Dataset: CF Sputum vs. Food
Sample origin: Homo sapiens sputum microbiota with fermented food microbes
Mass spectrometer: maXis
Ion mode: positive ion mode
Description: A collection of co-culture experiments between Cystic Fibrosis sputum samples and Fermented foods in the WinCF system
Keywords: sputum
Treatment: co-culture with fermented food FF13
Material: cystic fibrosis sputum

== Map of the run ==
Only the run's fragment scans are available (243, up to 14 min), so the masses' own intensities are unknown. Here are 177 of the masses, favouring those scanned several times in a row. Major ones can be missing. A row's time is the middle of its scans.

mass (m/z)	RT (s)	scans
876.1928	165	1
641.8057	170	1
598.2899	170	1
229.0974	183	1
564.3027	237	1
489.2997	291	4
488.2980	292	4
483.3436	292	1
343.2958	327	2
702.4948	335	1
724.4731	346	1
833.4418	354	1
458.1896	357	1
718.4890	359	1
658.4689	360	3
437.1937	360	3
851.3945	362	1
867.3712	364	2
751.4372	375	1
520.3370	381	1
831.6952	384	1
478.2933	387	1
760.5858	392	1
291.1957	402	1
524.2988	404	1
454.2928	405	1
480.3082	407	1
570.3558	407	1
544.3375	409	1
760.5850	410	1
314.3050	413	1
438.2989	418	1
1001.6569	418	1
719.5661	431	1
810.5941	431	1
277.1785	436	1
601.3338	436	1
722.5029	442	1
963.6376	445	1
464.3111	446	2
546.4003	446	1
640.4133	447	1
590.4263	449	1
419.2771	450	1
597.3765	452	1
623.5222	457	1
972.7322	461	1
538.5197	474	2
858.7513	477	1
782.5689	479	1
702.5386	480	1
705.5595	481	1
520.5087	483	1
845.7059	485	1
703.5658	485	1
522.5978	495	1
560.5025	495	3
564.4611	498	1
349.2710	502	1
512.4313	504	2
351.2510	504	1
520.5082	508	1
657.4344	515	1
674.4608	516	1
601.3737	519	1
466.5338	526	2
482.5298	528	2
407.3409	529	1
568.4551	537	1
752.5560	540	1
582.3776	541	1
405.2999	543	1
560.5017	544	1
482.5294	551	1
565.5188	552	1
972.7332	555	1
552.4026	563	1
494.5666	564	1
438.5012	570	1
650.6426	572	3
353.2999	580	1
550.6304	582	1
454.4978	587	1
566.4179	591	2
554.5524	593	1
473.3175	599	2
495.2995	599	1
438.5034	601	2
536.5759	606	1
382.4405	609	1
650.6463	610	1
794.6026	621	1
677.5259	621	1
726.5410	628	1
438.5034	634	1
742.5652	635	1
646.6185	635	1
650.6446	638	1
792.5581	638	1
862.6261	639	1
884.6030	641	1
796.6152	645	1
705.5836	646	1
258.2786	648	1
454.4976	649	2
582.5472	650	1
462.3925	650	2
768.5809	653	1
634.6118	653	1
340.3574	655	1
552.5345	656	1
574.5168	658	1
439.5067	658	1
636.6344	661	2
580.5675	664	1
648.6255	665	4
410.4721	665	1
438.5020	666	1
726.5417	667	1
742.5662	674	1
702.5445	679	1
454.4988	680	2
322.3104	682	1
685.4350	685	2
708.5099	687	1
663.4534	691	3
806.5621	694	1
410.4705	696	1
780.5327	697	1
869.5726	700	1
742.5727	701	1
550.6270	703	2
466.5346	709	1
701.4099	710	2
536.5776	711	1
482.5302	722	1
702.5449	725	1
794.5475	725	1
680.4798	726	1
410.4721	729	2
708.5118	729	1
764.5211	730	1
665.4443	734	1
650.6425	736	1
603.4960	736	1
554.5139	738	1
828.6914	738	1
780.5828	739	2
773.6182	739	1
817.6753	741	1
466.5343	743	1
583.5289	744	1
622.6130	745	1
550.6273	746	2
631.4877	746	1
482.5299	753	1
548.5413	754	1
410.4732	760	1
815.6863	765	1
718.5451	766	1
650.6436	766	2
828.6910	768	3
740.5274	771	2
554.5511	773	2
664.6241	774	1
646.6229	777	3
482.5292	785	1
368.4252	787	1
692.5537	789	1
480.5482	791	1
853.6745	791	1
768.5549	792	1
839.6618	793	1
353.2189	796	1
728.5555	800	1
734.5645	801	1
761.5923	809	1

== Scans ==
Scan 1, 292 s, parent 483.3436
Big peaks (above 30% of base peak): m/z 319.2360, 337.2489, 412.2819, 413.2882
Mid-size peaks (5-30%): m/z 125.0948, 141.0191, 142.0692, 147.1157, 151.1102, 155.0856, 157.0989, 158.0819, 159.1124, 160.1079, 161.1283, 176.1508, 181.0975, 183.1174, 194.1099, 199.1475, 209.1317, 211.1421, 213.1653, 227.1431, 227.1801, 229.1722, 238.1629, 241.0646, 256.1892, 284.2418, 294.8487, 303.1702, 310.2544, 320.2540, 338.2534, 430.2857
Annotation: [M+NH4]+ of C26H43NO6; probably glycocholic acid, CC(CCC(=O)NCC(=O)O)C1CCC2C3C(O)CC4CC(O)CCC4(C)C3CC(O)C12C or a near isomer.

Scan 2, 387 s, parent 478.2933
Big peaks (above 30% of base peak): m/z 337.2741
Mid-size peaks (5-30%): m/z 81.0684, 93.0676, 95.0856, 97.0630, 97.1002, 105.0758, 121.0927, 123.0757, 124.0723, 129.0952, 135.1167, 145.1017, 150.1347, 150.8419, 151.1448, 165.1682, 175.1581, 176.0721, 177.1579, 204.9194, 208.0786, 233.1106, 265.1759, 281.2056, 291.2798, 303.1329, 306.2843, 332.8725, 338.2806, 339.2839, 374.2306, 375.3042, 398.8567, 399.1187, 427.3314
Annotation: Fragments are those of a lysophosphatidylethanolamine. Mass fits LPE 18:2, C23H44NO7P, as [M+H]+. Double-bond position and branching are not determined.
Peak assignments: m/z 375.3042 C21H44O3P+ | m/z 374.2306 C15H37NO7P+ | m/z 337.2741 C21H37O3+ | m/z 145.1017 C11H13+ | m/z 135.1167 C10H15+ | m/z 95.0856 C7H11+

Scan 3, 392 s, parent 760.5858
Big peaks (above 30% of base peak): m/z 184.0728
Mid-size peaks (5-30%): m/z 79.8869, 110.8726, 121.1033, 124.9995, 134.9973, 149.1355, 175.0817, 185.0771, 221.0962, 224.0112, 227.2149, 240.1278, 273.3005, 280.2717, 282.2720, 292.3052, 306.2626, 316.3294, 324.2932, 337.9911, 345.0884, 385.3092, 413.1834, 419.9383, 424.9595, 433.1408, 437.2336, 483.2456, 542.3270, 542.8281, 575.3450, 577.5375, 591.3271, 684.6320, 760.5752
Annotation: Level 3: PC 34:1 | C42H82NO8P | [M+H]+. Only the total of carbons and double bonds is known.
Peak assignments: m/z 577.5375 C41H69O+ | m/z 385.3092 C26H41O2+ | m/z 224.0112 C9H7NO4P+ | m/z 221.0962 C16H13O+ | m/z 124.9995 C2H6O4P+

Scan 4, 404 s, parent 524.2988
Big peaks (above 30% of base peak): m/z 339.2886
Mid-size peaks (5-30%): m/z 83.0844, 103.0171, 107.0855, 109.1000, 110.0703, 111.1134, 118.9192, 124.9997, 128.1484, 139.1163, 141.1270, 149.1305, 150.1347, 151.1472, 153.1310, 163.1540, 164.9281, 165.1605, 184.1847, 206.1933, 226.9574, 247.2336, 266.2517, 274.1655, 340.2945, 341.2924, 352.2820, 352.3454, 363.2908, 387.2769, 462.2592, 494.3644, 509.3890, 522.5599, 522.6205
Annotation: Likely the lipid LPS 18:1 (C24H46NO9P, [M+H]+).
Peak assignments: m/z 363.2908 C23H39O3+ | m/z 339.2886 C21H39O3+ | m/z 274.1655 C13H24NO5+ | m/z 141.1270 C9H17O+ | m/z 124.9997 C2H6O4P+ | m/z 107.0855 C8H11+

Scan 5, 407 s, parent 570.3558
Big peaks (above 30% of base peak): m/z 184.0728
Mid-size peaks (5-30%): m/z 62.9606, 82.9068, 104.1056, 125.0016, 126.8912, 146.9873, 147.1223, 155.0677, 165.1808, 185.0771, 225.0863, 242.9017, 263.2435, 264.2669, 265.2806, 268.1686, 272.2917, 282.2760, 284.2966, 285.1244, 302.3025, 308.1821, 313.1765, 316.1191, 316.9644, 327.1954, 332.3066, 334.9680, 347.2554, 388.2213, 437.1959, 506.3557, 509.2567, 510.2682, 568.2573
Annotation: Likely the lipid LPC 22:5 (C30H52NO7P, [M+H]+).
Peak assignments: m/z 313.1765 C13H30O6P+ | m/z 285.1244 C14H22O4P+ | m/z 284.2966 C18H38NO+ | m/z 268.1686 C11H27NO4P+

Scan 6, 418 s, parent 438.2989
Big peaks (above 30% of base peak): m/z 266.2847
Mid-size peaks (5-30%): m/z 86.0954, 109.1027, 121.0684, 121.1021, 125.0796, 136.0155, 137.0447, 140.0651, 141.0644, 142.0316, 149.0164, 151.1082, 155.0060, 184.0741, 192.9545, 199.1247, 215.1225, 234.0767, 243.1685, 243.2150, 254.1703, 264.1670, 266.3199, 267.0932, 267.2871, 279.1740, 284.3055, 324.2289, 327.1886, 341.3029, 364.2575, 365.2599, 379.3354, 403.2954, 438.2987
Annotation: A weak lead: LPE O-16:1, C21H44NO6P, [M+H]+. A better scan would help confirm this.
Peak assignments: m/z 438.2987 precursor | m/z 324.2289 C15H35NO4P+ | m/z 266.2847 C18H36N+ | m/z 136.0155 C3H7NO3P+ | m/z 121.1021 C9H13+

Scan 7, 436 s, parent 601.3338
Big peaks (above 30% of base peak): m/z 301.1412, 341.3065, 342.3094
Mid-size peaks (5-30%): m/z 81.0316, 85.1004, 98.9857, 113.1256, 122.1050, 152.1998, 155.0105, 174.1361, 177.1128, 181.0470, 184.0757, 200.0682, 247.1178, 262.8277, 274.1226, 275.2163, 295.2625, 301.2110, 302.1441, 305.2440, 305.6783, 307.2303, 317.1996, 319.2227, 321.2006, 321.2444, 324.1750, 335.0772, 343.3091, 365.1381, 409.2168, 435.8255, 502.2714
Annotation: Likely the lipid LPI 18:0 (C27H53O12P, [M+H]+). A better scan would help confirm this.
Peak assignments: m/z 341.3065 C21H41O3+ | m/z 321.2444 C20H33O3+ | m/z 301.1412 C11H26O7P+ | m/z 295.2625 C19H35O2+ | m/z 247.1178 C11H19O6+ | m/z 177.1128 C8H17O4+ | m/z 155.0105 C3H8O5P+ | m/z 85.1004 C6H13+

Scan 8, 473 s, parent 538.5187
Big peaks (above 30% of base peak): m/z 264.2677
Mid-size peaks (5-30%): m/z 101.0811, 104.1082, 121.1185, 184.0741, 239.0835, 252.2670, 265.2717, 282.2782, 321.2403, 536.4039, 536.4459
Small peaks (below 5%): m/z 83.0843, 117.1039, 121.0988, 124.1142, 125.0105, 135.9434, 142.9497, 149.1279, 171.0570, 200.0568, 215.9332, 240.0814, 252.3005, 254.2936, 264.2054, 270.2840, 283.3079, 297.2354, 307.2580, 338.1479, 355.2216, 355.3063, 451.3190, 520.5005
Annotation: Cer 18:1;O2/16:0, C34H67NO3, [M+H]+; ceramide by its class-specific fragments.
Peak assignments: m/z 282.2782 C18H36NO+ | m/z 264.2677 C18H34N+

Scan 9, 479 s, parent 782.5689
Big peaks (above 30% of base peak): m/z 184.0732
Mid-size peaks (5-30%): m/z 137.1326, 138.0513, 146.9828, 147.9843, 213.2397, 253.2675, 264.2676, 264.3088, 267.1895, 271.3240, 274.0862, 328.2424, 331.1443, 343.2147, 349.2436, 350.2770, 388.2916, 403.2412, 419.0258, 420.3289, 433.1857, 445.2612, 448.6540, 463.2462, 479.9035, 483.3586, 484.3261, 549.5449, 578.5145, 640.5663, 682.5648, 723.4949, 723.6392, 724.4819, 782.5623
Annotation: Likely the lipid PC 36:4 (C44H80NO8P, [M+H]+).
Peak assignments: m/z 782.5623 precursor | m/z 723.4949 C41H72O8P+ | m/z 640.5663 C42H74NO3+ | m/z 578.5145 C36H68NO4+ | m/z 483.3586 C28H52O4P+ | m/z 463.2462 C22H40O8P+ | m/z 420.3289 C29H42NO+ | m/z 274.0862 C18H12NO2+ | m/z 137.1326 C10H17+

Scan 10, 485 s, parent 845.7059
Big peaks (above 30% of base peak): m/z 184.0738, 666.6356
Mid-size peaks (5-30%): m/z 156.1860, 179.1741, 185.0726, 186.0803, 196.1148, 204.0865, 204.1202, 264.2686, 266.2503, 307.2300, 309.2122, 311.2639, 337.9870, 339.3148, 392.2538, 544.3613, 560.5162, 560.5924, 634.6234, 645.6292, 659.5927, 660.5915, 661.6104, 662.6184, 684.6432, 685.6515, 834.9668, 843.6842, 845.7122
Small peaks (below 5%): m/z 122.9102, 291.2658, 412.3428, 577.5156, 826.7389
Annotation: Likely the lipid PC O-40:2 (C48H94NO7P, [M+NH4]+). A better scan would help confirm this.
Peak assignments: m/z 845.7122 precursor | m/z 684.6432 C42H87NO3P+ | m/z 560.5162 C33H71NO3P+ | m/z 412.3428 C24H46NO4+ | m/z 291.2658 C15H35N2O3+ | m/z 264.2686 C18H34N+

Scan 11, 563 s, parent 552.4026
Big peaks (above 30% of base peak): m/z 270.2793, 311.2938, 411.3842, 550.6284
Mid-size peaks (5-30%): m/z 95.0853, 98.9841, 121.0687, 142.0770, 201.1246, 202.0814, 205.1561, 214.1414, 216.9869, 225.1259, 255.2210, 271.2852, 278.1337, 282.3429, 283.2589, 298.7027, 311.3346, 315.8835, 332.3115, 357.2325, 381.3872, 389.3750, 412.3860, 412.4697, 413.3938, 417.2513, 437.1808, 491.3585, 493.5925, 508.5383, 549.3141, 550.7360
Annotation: LPE 23:0, C28H58NO7P, [M+H]+; lysophosphatidylethanolamine by its class-specific fragments.
Peak assignments: m/z 411.3842 C26H51O3+ | m/z 311.2938 C20H39O2+ | m/z 270.2793 C17H36NO+ | m/z 225.1259 C9H22O4P+ | m/z 142.0770 C11H10+• | m/z 98.9841 H4O4P+ | m/z 95.0853 C7H11+

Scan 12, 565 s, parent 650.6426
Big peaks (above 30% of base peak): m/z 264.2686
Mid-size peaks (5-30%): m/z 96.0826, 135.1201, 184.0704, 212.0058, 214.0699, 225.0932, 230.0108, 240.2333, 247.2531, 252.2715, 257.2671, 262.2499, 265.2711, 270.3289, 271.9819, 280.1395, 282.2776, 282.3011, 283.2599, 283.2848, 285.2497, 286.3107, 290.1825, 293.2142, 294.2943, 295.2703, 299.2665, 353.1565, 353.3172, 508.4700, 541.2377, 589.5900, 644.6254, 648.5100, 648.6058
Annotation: Lipid: Cer 18:1;O2/24:0 (C42H83NO3, [M+H]+). Double-bond positions are not determined.
Peak assignments: m/z 589.5900 C40H77O2+ | m/z 286.3107 C18H40NO+ | m/z 264.2686 C18H34N+ | m/z 240.2333 C15H30NO+

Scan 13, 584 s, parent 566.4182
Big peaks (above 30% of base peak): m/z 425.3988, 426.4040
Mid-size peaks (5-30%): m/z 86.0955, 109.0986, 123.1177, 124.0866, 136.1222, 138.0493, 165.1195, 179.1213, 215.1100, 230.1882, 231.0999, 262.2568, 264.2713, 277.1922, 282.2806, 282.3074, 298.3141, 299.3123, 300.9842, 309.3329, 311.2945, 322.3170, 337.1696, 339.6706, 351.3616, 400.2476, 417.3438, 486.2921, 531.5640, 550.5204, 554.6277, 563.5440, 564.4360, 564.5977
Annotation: Level 3: LPE 24:0 | C29H60NO7P | [M+H]+.
Peak assignments: m/z 425.3988 C27H53O3+ | m/z 400.2476 C17H39NO7P+ | m/z 351.3616 C24H47O+ | m/z 311.2945 C20H39O2+ | m/z 282.2806 C18H36NO+ | m/z 277.1922 C14H30O3P+ | m/z 231.0999 C7H20O6P+ | m/z 123.1177 C9H15+

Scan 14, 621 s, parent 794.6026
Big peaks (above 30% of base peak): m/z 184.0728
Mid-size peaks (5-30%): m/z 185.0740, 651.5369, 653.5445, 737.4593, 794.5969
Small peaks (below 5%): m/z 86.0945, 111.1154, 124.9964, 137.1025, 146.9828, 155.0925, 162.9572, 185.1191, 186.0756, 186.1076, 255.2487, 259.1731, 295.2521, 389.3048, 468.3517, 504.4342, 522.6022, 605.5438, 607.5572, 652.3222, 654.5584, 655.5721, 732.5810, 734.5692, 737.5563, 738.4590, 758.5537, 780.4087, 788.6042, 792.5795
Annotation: Likely the lipid PC O-38:5 (C46H84NO7P, [M+H]+).
Peak assignments: m/z 654.5584 C39H77NO4P+ | m/z 651.5369 C43H71O4+

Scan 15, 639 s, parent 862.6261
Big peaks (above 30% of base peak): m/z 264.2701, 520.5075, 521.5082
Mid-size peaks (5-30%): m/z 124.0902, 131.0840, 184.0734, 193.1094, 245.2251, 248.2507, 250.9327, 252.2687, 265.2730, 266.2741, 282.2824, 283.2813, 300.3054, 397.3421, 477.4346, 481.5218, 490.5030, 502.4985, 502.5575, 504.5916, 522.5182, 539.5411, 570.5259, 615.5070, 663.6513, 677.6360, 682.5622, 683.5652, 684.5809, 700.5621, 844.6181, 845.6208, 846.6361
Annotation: [M+H]+ of C46H87NO13. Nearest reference: Hex2Cer 18:1;O2/16:0; the fit is partial. Class: dihexosylceramide.
Peak assignments: m/z 844.6181 C46H86NO12+ | m/z 683.5652 C44H75O5+ | m/z 682.5622 C40H76NO7+ | m/z 520.5075 C34H66NO2+ | m/z 502.4985 C34H64NO+ | m/z 264.2701 C18H34N+ | m/z 252.2687 C17H34N+

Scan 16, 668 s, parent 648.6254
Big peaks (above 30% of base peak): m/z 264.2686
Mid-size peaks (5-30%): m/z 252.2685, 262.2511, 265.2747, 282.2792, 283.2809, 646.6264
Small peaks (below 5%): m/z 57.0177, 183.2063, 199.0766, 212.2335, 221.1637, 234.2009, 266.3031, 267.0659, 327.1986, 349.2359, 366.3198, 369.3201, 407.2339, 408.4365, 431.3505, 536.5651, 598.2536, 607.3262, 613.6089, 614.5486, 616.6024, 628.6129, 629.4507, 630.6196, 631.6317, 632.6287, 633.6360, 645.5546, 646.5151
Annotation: [M+H]+ of Cer 18:1;O2/24:1, C42H81NO3 (rule-based lipid annotation). Double-bond positions are not determined.
Peak assignments: m/z 282.2792 C18H36NO+ | m/z 264.2686 C18H34N+ | m/z 252.2685 C17H34N+

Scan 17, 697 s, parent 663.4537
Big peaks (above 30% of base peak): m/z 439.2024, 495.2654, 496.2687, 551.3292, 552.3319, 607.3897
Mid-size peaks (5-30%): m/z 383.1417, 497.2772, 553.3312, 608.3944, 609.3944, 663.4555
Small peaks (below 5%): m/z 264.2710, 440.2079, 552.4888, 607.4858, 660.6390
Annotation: Level 2: Tris(2,4-di-tert-butylphenyl)phosphate | C42H63O4P | [M+H]+ | CC(C)(C)c1ccc(OP(=O)(Oc2ccc(C(C)(C)C)cc2C(C)(C)C)Oc2ccc(C(C)(C)C)cc2C(C)(C)C)c(C(C)(C)C)c1 Stereochemistry is not determined. Belongs to Organic phosphoric acids and derivatives.
Peak assignments: m/z 663.4555 precursor | m/z 607.3897 C38H56O4P+ | m/z 551.3292 C34H48O4P+ | m/z 495.2654 C30H40O4P+ | m/z 439.2024 C26H32O4P+ | m/z 383.1417 C22H24O4P+

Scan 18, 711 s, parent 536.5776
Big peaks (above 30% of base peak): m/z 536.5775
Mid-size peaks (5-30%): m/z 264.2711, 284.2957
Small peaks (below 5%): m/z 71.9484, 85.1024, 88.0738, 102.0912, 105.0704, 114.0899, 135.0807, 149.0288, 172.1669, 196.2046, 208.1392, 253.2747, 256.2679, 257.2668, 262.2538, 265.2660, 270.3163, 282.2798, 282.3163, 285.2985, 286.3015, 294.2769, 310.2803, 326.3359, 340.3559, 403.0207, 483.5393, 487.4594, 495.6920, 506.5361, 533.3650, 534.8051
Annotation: Tentatively N-octadecyloctadecanamide, CCCCCCCCCCCCCCCCCCNC(=O)CCCCCCCCCCCCCCCCC or a related isomer (C36H73NO, [M+H]+).

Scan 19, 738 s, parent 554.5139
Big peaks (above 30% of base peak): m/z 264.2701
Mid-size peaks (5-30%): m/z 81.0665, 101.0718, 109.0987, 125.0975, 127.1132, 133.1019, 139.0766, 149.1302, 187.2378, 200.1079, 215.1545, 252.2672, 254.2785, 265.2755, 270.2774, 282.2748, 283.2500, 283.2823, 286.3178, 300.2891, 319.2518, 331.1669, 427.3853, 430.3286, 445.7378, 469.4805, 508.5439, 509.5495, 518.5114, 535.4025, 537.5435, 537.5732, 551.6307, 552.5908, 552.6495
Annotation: Likely the lipid Cer 34:1;O3 (C34H67NO4, [M+H]+).

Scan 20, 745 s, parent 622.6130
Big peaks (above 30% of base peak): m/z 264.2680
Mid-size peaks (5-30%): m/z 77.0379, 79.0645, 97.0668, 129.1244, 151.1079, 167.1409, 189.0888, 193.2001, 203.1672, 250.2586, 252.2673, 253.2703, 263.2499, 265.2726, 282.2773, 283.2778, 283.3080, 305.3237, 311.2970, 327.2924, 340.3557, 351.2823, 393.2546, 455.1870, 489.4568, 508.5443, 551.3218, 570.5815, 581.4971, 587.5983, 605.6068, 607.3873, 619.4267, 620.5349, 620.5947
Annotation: Level 3: Cer 18:1;O2/22:0 | C40H79NO3 | [M+H]+.
Peak assignments: m/z 570.5815 C36H76NO3+ | m/z 508.5443 C34H70NO+ | m/z 264.2680 C18H34N+ | m/z 77.0379 C6H5+

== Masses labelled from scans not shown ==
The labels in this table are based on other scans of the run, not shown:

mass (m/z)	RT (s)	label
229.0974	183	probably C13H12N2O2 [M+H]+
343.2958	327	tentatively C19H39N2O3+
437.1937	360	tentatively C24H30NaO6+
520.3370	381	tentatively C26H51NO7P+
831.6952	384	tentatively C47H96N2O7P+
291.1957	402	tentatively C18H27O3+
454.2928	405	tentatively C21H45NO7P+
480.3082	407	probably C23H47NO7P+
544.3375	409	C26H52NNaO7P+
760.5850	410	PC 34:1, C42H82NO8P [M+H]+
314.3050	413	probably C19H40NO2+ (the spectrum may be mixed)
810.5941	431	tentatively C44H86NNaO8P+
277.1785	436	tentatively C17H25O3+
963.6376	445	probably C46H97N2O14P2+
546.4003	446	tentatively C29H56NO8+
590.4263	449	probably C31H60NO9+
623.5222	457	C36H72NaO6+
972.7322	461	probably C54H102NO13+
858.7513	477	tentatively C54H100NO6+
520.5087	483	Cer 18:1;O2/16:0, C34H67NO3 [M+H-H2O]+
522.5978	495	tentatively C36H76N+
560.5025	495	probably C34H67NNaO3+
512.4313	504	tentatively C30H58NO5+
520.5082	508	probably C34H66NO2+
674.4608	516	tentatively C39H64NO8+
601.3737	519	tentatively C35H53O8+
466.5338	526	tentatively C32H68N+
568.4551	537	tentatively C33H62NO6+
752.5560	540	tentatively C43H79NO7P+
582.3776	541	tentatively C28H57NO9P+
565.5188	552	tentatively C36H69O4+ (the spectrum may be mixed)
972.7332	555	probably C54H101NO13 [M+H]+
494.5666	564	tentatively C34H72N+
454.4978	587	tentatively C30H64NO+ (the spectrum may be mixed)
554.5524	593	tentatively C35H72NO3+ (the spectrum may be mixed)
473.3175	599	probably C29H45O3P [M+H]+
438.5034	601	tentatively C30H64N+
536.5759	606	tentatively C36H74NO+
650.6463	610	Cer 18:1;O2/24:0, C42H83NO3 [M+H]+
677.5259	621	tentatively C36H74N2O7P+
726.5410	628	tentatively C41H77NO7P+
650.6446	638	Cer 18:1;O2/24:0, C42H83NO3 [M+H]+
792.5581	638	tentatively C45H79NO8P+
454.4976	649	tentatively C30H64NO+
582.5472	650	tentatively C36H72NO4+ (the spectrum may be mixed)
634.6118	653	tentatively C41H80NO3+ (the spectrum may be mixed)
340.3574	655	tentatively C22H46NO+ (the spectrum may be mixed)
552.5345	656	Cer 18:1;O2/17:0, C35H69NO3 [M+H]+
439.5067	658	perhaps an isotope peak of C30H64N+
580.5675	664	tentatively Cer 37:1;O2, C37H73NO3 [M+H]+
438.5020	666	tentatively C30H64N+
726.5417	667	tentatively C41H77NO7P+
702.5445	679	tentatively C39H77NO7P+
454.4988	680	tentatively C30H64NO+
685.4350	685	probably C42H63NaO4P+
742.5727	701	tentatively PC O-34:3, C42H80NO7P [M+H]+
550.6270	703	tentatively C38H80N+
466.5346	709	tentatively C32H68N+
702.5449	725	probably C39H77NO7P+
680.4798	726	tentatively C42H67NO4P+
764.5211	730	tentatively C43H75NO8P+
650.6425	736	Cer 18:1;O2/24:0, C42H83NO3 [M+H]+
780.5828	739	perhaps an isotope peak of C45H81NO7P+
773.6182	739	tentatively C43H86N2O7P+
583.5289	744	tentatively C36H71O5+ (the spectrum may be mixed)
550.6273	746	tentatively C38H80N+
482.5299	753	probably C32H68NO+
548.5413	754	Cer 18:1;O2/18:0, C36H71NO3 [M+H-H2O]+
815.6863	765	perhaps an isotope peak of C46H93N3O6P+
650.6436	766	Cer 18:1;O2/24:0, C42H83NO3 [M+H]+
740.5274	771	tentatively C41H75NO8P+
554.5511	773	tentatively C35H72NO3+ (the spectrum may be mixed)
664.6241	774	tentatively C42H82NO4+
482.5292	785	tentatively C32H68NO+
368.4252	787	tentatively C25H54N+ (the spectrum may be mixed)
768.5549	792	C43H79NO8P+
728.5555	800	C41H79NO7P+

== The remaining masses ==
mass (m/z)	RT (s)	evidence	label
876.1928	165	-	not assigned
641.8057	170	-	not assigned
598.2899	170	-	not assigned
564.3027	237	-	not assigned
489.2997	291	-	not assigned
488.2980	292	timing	probably [M+Na]+ of the molecule that gives 483.3436 (likely glycocholic acid or an isomer)
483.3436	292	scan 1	likely glycocholic acid or an isomer, C26H43NO6 [M+NH4]+
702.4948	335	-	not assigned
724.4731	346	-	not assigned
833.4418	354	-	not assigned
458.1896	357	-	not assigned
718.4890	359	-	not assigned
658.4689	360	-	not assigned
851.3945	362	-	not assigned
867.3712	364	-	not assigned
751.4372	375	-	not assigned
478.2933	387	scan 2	LPE 18:2, C23H44NO7P [M+H]+
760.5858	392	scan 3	PC 34:1, C42H82NO8P [M+H]+
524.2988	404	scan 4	likely LPS 18:1, C24H46NO9P [M+H]+
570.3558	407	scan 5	likely LPC 22:5, C30H52NO7P [M+H]+
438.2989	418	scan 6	tentatively LPE O-16:1, C21H44NO6P [M+H]+
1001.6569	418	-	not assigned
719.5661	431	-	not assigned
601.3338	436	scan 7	likely LPI 18:0, C27H53O12P [M+H]+
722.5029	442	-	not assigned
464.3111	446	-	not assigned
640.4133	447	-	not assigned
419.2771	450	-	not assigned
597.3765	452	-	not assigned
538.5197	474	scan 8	Cer 18:1;O2/16:0, C34H67NO3 [M+H]+
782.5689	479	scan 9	likely PC 36:4, C44H80NO8P [M+H]+
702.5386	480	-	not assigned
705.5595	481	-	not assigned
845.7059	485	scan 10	likely PC O-40:2, C48H94NO7P [M+NH4]+
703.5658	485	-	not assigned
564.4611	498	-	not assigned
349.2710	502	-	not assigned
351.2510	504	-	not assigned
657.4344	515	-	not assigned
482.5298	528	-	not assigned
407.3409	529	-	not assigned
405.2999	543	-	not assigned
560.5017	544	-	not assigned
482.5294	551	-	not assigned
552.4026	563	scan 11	LPE 23:0, C28H58NO7P [M+H]+
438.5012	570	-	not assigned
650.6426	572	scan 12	Cer 18:1;O2/24:0, C42H83NO3 [M+H]+
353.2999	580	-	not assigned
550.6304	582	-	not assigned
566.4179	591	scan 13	LPE 24:0, C29H60NO7P [M+H]+
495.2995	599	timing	probably [M+Na]+ of the molecule that gives 473.3175 (C29H45O3P)
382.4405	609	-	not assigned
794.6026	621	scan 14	likely PC O-38:5, C46H84NO7P [M+H]+
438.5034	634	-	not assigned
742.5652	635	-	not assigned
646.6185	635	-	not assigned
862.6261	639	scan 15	tentatively Hex2Cer 18:1;O2/16:0 or an isomer, C46H87NO13 [M+H]+
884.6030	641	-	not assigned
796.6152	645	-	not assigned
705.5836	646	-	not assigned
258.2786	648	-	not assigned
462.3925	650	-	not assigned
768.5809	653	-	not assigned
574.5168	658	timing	probably [M+Na]+ of the molecule that gives 552.5345 (Cer 18:1;O2/17:0)
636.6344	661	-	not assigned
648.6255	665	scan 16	Cer 18:1;O2/24:1, C42H81NO3 [M+H]+
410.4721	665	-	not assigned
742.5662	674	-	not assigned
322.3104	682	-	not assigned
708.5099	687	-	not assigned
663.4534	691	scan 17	putatively Tris(2,4-di-tert-butylphenyl)phosphate, C42H63O4P [M+H]+, usually a lab contaminant
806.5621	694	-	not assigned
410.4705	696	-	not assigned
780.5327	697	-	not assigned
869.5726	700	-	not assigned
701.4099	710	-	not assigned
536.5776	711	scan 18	tentatively N-octadecyloctadecanamide or an isomer, C36H73NO [M+H]+, usually a lab contaminant
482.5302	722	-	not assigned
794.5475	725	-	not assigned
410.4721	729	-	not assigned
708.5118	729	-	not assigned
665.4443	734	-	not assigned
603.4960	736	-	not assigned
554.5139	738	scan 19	likely Cer 34:1;O3, C34H67NO4 [M+H]+
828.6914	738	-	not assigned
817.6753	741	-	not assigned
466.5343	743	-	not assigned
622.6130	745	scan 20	Cer 18:1;O2/22:0, C40H79NO3 [M+H]+
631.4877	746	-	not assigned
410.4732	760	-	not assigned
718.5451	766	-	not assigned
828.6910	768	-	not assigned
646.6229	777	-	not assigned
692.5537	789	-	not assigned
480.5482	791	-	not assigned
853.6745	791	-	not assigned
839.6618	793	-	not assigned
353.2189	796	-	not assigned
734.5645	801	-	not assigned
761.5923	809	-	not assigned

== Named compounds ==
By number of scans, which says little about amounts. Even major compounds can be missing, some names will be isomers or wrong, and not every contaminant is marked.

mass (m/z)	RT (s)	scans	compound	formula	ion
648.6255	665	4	Cer 18:1;O2/24:1	C42H81NO3	[M+H]+
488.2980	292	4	likely glycocholic acid or an isomer	C26H43NO6	probably [M+Na]+
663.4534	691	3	putatively Tris(2,4-di-tert-butylphenyl)phosphate, usually a lab contaminant	C42H63O4P	[M+H]+
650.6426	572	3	Cer 18:1;O2/24:0	C42H83NO3	[M+H]+
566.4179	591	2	LPE 24:0	C29H60NO7P	[M+H]+
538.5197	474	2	Cer 18:1;O2/16:0	C34H67NO3	[M+H]+
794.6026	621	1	likely PC O-38:5	C46H84NO7P	[M+H]+
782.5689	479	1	likely PC 36:4	C44H80NO8P	[M+H]+
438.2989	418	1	tentatively LPE O-16:1	C21H44NO6P	[M+H]+
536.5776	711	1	tentatively N-octadecyloctadecanamide or an isomer, usually a lab contaminant	C36H73NO	[M+H]+
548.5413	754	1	Cer 18:1;O2/18:0	C36H71NO3	[M+H-H2O]+
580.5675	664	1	tentatively Cer 37:1;O2	C37H73NO3	[M+H]+
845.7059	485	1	likely PC O-40:2	C48H94NO7P	[M+NH4]+
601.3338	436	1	likely LPI 18:0	C27H53O12P	[M+H]+
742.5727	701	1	tentatively PC O-34:3	C42H80NO7P	[M+H]+
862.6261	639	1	tentatively Hex2Cer 18:1;O2/16:0 or an isomer	C46H87NO13	[M+H]+
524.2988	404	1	likely LPS 18:1	C24H46NO9P	[M+H]+
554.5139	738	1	likely Cer 34:1;O3	C34H67NO4	[M+H]+
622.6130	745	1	Cer 18:1;O2/22:0	C40H79NO3	[M+H]+
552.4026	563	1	LPE 23:0	C28H58NO7P	[M+H]+
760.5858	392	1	PC 34:1	C42H82NO8P	[M+H]+
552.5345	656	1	Cer 18:1;O2/17:0	C35H69NO3	[M+H]+
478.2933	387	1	LPE 18:2	C23H44NO7P	[M+H]+
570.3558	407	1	likely LPC 22:5	C30H52NO7P	[M+H]+